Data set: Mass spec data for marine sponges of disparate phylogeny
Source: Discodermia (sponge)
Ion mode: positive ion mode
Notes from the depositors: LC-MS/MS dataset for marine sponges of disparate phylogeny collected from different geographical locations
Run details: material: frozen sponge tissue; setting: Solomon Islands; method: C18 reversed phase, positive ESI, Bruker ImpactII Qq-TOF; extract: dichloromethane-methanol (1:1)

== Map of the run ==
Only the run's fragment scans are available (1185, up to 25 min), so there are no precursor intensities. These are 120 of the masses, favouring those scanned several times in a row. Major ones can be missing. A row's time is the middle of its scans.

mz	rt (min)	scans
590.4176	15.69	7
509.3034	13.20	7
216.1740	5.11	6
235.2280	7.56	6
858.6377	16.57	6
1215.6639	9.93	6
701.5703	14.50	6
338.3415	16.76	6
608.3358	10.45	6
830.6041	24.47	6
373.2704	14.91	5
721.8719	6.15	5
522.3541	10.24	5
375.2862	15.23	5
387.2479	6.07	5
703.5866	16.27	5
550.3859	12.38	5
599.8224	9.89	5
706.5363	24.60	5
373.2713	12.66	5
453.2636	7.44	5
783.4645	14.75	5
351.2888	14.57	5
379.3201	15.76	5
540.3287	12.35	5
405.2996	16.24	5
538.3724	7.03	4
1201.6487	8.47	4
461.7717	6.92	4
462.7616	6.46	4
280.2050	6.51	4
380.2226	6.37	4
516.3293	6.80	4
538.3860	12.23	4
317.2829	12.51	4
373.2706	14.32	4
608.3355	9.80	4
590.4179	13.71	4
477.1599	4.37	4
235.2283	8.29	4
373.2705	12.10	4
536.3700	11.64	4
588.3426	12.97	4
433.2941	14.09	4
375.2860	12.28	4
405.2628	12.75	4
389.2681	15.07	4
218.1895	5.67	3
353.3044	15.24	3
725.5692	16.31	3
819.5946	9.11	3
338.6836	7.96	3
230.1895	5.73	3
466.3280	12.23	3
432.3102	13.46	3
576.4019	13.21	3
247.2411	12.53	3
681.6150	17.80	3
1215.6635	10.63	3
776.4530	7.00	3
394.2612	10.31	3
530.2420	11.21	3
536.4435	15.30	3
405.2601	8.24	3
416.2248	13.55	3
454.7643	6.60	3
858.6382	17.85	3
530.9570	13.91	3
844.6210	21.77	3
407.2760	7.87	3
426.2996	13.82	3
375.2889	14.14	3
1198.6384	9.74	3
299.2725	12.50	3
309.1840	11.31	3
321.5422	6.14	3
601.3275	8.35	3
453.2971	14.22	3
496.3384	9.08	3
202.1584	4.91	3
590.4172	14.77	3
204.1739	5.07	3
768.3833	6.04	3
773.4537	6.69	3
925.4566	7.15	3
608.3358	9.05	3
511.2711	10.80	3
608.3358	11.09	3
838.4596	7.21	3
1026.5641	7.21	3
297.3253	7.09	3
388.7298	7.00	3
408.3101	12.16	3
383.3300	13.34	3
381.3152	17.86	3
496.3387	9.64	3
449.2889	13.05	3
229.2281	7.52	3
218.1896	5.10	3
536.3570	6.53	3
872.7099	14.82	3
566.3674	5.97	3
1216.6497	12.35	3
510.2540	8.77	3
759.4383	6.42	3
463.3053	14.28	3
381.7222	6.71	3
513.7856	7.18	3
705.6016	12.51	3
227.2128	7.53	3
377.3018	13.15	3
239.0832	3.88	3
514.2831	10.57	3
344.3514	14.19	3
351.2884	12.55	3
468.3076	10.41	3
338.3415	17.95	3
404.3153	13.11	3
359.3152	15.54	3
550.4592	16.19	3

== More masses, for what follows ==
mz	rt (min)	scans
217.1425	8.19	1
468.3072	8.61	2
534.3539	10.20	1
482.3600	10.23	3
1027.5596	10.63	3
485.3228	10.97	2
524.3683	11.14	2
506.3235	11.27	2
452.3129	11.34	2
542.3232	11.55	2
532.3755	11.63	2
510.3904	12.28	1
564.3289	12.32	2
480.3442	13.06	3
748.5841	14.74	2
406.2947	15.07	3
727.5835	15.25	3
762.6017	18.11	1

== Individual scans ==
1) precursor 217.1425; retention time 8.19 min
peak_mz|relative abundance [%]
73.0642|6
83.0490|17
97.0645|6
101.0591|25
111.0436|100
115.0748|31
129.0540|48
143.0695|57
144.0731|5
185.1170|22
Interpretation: [M+H]+ of C11H20O4; best candidate, uncertain: 6-O-butyl 1-O-methyl hexanedioate, CCCCOC(=O)CCCCC(=O)OC. Likely class: Fatty Acyls.
Candidates for C11H20O4 [M+H]+, with the chance of each: 6-O-butyl 1-O-methyl hexanedioate, CCCCOC(=O)CCCCC(=O)OC (57%) | not listed (43%)
Peak assignments: 185.1170: C10H17O3+ (CH4O lost) | 143.0695: C7H11O3+ (C4H10O lost) | 129.0540: C6H9O3+ (C5H12O lost) | 115.0748: C6H11O2+ (C5H10O2 lost) | 111.0436: C6H7O2+ | 101.0591: C5H9O2+ (C6H12O2 lost) | 97.0645: C6H9O+ (C5H12O3 lost) | 83.0490: C5H7O+ (C6H14O3 lost) | 73.0642: C4H9O+ (C7H12O3 lost)

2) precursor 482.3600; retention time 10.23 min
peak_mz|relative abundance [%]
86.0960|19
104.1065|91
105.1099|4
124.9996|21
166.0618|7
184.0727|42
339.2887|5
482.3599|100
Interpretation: Lipid LPC O-16:0 (C24H52NO6P, [M+H]+), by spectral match. (ether lysophosphatidylcholine).
Peak assignments: 482.3599: precursor | 184.0727: C5H15NO4P+ | 166.0618: C5H13NO3P+ | 124.9996: C2H6O4P+ | 104.1065: C5H14NO+ | 86.0960: C5H12N+

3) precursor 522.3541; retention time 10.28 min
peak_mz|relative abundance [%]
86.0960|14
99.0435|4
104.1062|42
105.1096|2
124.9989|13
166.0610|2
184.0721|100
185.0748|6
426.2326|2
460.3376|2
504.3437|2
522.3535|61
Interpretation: Level 3: LPC 18:1 | C26H52NO7P | [M+H]+.
Peak assignments: 522.3535: precursor | 184.0721: C5H15NO4P+ | 124.9989: C2H6O4P+ | 104.1062: C5H14NO+ | 86.0960: C5H12N+

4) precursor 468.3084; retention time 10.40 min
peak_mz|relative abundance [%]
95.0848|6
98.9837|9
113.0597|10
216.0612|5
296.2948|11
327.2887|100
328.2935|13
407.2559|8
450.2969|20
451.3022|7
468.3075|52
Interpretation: [M+H]+ of LPE 17:0, C22H46NO7P (rule-based lipid annotation).
Peak assignments: 468.3075: precursor | 450.2969: C22H45NO6P+ (H2O lost) | 327.2887: C20H39O3+ (C2H8NO4P lost) | 296.2948: C19H38NO+ (C3H9O6P lost) | 113.0597: C6H9O2+ | 98.9837: H4O4P+ | 95.0848: C7H11+

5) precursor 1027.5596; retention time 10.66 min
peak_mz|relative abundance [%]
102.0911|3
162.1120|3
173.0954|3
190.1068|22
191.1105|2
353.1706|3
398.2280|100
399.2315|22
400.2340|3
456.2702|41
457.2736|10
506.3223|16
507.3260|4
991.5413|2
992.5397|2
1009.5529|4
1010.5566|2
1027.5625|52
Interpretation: [M+H]+ of calyculinamide (C50H83N4O16P); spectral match. COCC(C(O)C(O)C(=O)NCCC(C)c1nc(C=CCC2OC3(CC(O)C2C)OC(C(CC(O)C(C)C(O)C(C)C=C(C)C(C)=CC=CC(C)=CC(N)=O)OC)C(OP(=O)(O)O)C3(C)C)co1)N(C)C.
Peak assignments: 1027.5625: precursor | 190.1068: C8H16NO4+ (*C(=O)C(O)C(O)C(COC)N(C)C)

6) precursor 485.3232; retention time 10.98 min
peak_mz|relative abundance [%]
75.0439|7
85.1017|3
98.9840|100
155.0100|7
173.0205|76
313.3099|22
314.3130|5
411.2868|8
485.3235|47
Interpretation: A weak lead: LPG O-17:0, C23H49O8P, [M+H]+.
Peak assignments: 485.3235: precursor | 411.2868: C20H44O6P+ (C3H6O2 lost) | 313.3099: C20H41O2+ (C3H9O6P lost) | 173.0205: C3H10O6P+ | 155.0100: C3H8O5P+ | 98.9840: H4O4P+ | 75.0439: C3H7O2+

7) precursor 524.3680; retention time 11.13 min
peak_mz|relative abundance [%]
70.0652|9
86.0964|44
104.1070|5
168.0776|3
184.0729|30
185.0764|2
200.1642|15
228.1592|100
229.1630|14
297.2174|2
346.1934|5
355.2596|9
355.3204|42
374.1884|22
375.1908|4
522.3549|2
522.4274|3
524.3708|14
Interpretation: LPC 18:0, C26H54NO7P, [M+H]+; lysophosphatidylcholine by its class-specific fragments.
Peak assignments: 524.3708: precursor | 355.3204: C22H43O3+ (C4H12NO4P lost) | 355.2596: C17H40O5P+ (C9H15NO2 lost) | 228.1592: C12H22NO3+ | 200.1642: C11H22NO2+ | 184.0729: C5H15NO4P+ | 104.1070: C5H14NO+ | 86.0964: C5H12N+ | 70.0652: C4H8N+

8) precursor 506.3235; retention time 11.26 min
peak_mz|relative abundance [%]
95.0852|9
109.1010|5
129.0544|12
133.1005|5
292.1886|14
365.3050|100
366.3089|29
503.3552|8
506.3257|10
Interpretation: [M+H]+ of LPE 20:2, C25H48NO7P (rule-based lipid annotation). Double-bond position and branching are not determined.
Peak assignments: 506.3257: precursor | 365.3050: C23H41O3+ (C2H8NO4P lost) | 133.1005: C10H13+ | 129.0544: C6H9O3+ | 109.1010: C8H13+ | 95.0852: C7H11+

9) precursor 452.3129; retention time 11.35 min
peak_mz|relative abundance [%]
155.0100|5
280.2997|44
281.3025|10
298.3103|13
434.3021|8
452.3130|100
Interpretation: A weak lead: LPE O-17:1, C22H46NO6P, [M+H]+.
Peak assignments: 452.3130: precursor | 434.3021: C22H45NO5P+ (H2O lost) | 298.3103: C19H40NO+ (C3H7O5P lost) | 280.2997: C19H38N+ (C3H9O6P lost) | 155.0100: C3H8O5P+

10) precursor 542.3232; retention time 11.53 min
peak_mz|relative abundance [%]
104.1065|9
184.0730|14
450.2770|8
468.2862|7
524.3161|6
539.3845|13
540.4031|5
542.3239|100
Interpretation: Fragments are those of a lysophosphatidylcholine. Mass fits LPC 20:5, C28H48NO7P, as [M+H]+.
Peak assignments: 542.3239: precursor | 468.2862: C25H43NO5P+ (C3H6O2 lost) | 184.0730: C5H15NO4P+ | 104.1065: C5H14NO+

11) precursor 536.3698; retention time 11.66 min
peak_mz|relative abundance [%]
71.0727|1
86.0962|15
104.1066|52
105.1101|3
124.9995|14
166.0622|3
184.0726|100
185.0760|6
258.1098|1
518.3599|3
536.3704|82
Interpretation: Level 3: LPC 19:1 | C27H54NO7P | [M+H]+. Double-bond position and branching are not determined.
Peak assignments: 536.3704: precursor | 184.0726: C5H15NO4P+ | 124.9995: C2H6O4P+ | 104.1066: C5H14NO+ | 86.0962: C5H12N+

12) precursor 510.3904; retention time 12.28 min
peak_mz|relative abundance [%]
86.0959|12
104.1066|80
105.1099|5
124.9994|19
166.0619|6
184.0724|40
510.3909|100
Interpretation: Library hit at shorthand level: LPC O-18:0 | C26H56NO6P | [M+H]+. Branching and the place of the chain on the backbone are not determined.
Peak assignments: 510.3909: precursor | 184.0724: C5H15NO4P+ | 166.0619: C5H13NO3P+ | 124.9994: C2H6O4P+ | 104.1066: C5H14NO+ | 86.0959: C5H12N+

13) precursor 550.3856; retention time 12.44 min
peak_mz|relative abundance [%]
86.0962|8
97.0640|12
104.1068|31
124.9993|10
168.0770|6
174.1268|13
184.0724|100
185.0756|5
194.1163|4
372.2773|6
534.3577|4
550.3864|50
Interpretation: LPC 20:1, C28H56NO7P, [M+H]+; lysophosphatidylcholine by its class-specific fragments.
Peak assignments: 550.3864: precursor | 194.1163: C11H16NO2+ | 184.0724: C5H15NO4P+ | 174.1268: C12H16N+ | 168.0770: C5H15NO3P+ | 124.9993: C2H6O4P+ | 104.1068: C5H14NO+ | 97.0640: C6H9O+ | 86.0962: C5H12N+

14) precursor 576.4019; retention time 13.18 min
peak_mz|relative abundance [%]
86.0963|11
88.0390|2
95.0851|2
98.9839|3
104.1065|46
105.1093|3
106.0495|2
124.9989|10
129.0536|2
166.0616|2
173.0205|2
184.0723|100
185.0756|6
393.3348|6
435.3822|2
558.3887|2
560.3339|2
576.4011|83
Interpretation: LPC 22:2, C30H58NO7P, [M+H]+; lysophosphatidylcholine by its class-specific fragments.
Peak assignments: 576.4011: precursor | 393.3348: C25H45O3+ (C5H14NO4P lost) | 184.0723: C5H15NO4P+ | 124.9989: C2H6O4P+ | 104.1065: C5H14NO+ | 86.0963: C5H12N+

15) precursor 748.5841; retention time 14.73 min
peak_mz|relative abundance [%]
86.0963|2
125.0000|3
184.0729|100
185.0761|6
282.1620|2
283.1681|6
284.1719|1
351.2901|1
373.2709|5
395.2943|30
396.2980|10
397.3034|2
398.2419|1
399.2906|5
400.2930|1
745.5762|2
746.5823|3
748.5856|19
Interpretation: PC 33:0, C41H82NO8P, [M+H]+; phosphatidylcholine by its class-specific fragments. Only the total of carbons and double bonds is known.
Peak assignments: 395.2943: C27H39O2+ | 373.2709: C24H37O3+ | 283.1681: C19H23O2+ | 184.0729: C5H15NO4P+

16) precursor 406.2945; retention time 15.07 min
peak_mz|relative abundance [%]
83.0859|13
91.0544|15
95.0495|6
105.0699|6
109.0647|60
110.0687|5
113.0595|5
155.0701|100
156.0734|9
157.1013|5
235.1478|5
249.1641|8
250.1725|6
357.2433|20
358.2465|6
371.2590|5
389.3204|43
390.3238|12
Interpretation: [M+NH4]+ of C24H36O4; a weak lead is CC1(CCCCCCCCCCc2ccccc2)CC2(C)OC(=O)CC2OO1 or something close to it.
Candidates for C24H36O4 [M+NH4]+, with the chance of each: CC1(CCCCCCCCCCc2ccccc2)CC2(C)OC(=O)CC2OO1 (40%) | not listed (60%)
Peak assignments: 157.1013: C12H13+ | 155.0701: C8H11O3+ | 113.0595: C6H9O2+ | 109.0647: C7H9O+ | 105.0699: C8H9+ | 95.0495: C6H7O+ | 91.0544: C7H7+ | 83.0859: C6H11+

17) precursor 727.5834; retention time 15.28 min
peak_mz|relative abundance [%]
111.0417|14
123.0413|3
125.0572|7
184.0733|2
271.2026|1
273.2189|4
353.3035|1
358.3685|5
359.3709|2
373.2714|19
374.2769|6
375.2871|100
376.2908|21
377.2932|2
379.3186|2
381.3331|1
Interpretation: Likely CC(=O)OCCC(C)CCC1C(C)(O)CCC2C(C)(C)CCCC21C or a close isomer (C22H40O3, [2M+Na]+). This ion alone may not settle the call.
Peak assignments: 375.2871: C24H39O3+ | 373.2714: C24H37O3+ | 125.0572: C5H10NaO2+ | 111.0417: C4H8NaO2+

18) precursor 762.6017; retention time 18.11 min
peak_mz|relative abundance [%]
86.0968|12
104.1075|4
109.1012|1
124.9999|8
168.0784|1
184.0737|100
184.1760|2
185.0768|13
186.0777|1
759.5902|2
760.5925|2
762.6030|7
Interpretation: [M+H]+ of PC 34:0, C42H84NO8P (rule-based lipid annotation).
Peak assignments: 762.6030: precursor | 124.9999: C2H6O4P+ | 104.1075: C5H14NO+ | 86.0968: C5H12N+

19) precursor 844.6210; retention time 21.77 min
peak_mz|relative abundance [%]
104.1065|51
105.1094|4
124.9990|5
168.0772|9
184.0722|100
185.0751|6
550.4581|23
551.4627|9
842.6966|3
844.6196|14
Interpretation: Level 3: PC O-42:8 | C50H86NO7P | [M+H]+.
Peak assignments: 844.6196: precursor | 184.0722: C5H15NO4P+ | 168.0772: C5H15NO3P+ | 124.9990: C2H6O4P+ | 104.1065: C5H14NO+

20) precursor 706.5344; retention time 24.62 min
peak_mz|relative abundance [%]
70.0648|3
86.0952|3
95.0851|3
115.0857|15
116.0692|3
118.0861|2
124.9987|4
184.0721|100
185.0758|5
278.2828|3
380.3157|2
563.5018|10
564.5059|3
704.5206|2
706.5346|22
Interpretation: phosphatidylcholine; PC 30:0; C38H76NO8P; [M+H]+. Only the total of carbons and double bonds is known.
Peak assignments: 706.5346: precursor | 563.5018: C36H67O4+ | 184.0721: C5H15NO4P+

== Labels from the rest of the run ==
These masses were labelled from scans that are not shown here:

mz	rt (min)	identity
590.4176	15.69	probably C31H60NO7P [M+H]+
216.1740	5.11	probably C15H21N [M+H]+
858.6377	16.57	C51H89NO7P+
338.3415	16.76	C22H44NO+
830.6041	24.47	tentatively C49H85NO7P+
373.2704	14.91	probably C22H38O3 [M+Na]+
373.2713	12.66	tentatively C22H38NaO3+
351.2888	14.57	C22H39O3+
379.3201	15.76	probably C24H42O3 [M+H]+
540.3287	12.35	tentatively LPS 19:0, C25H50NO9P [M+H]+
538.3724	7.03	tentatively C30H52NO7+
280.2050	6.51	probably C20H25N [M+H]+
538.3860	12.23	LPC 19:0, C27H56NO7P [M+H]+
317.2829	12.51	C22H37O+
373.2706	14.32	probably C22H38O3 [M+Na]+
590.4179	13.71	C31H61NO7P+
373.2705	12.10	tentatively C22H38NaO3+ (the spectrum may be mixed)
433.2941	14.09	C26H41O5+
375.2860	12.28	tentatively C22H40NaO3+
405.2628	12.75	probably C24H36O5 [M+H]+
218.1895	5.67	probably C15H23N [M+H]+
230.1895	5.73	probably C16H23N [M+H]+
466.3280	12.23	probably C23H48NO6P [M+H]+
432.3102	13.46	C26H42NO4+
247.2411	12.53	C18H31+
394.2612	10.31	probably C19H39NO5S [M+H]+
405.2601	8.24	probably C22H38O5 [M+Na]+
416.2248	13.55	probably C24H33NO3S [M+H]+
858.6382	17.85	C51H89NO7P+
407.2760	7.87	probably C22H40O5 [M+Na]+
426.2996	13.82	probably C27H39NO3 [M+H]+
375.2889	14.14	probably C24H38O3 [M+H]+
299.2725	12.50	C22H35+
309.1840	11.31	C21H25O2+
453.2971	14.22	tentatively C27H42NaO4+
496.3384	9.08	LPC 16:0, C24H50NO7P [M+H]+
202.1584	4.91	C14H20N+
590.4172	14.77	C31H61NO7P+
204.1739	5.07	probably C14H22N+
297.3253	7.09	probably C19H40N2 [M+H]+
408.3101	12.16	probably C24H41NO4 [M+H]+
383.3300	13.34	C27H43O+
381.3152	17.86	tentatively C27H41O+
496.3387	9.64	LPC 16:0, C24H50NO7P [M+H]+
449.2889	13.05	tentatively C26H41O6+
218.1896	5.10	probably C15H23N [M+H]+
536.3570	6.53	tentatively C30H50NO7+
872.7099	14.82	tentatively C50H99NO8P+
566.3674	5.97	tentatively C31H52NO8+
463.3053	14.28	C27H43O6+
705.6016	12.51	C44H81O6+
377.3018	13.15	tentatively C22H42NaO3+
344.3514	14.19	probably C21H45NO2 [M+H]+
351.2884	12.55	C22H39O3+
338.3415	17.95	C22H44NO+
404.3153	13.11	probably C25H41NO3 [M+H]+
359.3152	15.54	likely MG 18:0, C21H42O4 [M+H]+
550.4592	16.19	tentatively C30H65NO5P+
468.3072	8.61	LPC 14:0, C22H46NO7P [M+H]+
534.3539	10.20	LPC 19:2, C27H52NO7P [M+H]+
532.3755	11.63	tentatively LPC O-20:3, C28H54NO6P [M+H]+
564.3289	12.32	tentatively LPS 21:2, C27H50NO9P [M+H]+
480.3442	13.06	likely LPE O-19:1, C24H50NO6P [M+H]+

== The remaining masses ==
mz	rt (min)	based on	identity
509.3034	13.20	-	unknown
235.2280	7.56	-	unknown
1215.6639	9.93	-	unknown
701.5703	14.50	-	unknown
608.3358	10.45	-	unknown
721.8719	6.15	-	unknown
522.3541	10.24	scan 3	LPC 18:1, C26H52NO7P [M+H]+
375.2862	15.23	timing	probably [M+Na]+ of the molecule that gives 727.5835 (likely CC(=O)OCCC(C)CCC1C(C)(O)CCC2C(C)(C)CCCC21C or an isomer)
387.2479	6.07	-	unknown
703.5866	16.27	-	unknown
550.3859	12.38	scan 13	LPC 20:1, C28H56NO7P [M+H]+
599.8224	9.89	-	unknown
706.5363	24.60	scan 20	PC 30:0, C38H76NO8P [M+H]+
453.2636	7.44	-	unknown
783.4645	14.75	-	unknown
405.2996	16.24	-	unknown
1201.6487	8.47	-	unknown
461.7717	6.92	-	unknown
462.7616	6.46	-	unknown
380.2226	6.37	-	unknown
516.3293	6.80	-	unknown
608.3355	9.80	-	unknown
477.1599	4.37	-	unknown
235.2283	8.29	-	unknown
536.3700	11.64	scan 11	LPC 19:1, C27H54NO7P [M+H]+
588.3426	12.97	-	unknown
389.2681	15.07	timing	probably [M+H]+ of the molecule that gives 406.2947 (tentatively CC1(CCCCCCCCCCc2ccccc2)CC2(C)OC(=O)CC2OO1 or an isomer)
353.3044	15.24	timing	probably [M+H]+ of the molecule that gives 727.5835 (likely CC(=O)OCCC(C)CCC1C(C)(O)CCC2C(C)(C)CCCC21C or an isomer)
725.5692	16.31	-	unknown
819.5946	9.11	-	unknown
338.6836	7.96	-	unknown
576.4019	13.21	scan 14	LPC 22:2, C30H58NO7P [M+H]+
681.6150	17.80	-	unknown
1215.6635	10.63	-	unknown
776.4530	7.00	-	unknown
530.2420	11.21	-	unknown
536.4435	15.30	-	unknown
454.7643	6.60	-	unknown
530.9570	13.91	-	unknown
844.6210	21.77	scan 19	PC O-42:8, C50H86NO7P [M+H]+
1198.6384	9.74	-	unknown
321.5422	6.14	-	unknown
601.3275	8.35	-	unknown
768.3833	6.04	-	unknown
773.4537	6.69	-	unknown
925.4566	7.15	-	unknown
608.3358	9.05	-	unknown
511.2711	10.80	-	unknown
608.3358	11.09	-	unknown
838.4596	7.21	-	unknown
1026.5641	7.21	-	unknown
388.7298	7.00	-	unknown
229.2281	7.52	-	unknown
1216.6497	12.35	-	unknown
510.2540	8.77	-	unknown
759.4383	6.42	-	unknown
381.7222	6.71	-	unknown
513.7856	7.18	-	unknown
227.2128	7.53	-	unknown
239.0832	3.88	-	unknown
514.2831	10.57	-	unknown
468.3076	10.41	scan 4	LPE 17:0, C22H46NO7P [M+H]+
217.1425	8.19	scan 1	tentatively 6-O-butyl 1-O-methyl hexanedioate, C11H20O4 [M+H]+
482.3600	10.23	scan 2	putatively LPC O-16:0, C24H52NO6P [M+H]+
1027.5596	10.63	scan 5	putatively calyculinamide, C50H83N4O16P [M+H]+
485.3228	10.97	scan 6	tentatively LPG O-17:0, C23H49O8P [M+H]+
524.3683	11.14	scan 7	LPC 18:0, C26H54NO7P [M+H]+
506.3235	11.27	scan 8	LPE 20:2, C25H48NO7P [M+H]+
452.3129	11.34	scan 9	tentatively LPE O-17:1, C22H46NO6P [M+H]+
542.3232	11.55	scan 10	LPC 20:5, C28H48NO7P [M+H]+
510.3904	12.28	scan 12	putatively LPC O-18:0, C26H56NO6P [M+H]+
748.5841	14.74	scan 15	PC 33:0, C41H82NO8P [M+H]+
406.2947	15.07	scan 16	tentatively CC1(CCCCCCCCCCc2ccccc2)CC2(C)OC(=O)CC2OO1 or an isomer, C24H36O4 [M+NH4]+
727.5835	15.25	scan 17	likely CC(=O)OCCC(C)CCC1C(C)(O)CCC2C(C)(C)CCCC21C or an isomer, C22H40O3 [2M+Na]+
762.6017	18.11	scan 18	PC 34:0, C42H84NO8P [M+H]+

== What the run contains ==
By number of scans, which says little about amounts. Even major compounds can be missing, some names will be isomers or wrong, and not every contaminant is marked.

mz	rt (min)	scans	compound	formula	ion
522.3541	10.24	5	LPC 18:1	C26H52NO7P	[M+H]+
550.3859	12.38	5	LPC 20:1	C28H56NO7P	[M+H]+
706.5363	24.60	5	PC 30:0	C38H76NO8P	[M+H]+
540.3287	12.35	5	tentatively LPS 19:0	C25H50NO9P	[M+H]+
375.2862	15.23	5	likely CC(=O)OCCC(C)CCC1C(C)(O)CCC2C(C)(C)CCCC21C or an isomer	C22H40O3	probably [M+Na]+
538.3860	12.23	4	LPC 19:0	C27H56NO7P	[M+H]+
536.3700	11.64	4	LPC 19:1	C27H54NO7P	[M+H]+
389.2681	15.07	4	tentatively CC1(CCCCCCCCCCc2ccccc2)CC2(C)OC(=O)CC2OO1 or an isomer	C24H36O4	probably [M+H]+
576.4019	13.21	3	LPC 22:2	C30H58NO7P	[M+H]+
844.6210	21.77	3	PC O-42:8	C50H86NO7P	[M+H]+
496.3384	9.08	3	LPC 16:0	C24H50NO7P	[M+H]+
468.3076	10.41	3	LPE 17:0	C22H46NO7P	[M+H]+
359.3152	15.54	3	likely MG 18:0	C21H42O4	[M+H]+
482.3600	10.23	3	putatively LPC O-16:0	C24H52NO6P	[M+H]+
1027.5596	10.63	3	putatively calyculinamide	C50H83N4O16P	[M+H]+
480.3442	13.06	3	likely LPE O-19:1	C24H50NO6P	[M+H]+
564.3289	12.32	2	tentatively LPS 21:2	C27H50NO9P	[M+H]+
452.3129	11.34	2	tentatively LPE O-17:1	C22H46NO6P	[M+H]+
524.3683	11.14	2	LPC 18:0	C26H54NO7P	[M+H]+
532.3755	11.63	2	tentatively LPC O-20:3	C28H54NO6P	[M+H]+
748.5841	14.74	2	PC 33:0	C41H82NO8P	[M+H]+
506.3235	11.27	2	LPE 20:2	C25H48NO7P	[M+H]+
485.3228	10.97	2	tentatively LPG O-17:0	C23H49O8P	[M+H]+
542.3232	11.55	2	LPC 20:5	C28H48NO7P	[M+H]+
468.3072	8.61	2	LPC 14:0	C22H46NO7P	[M+H]+
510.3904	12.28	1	putatively LPC O-18:0	C26H56NO6P	[M+H]+
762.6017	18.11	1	PC 34:0	C42H84NO8P	[M+H]+
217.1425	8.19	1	tentatively 6-O-butyl 1-O-methyl hexanedioate	C11H20O4	[M+H]+
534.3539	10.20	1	LPC 19:2	C27H52NO7P	[M+H]+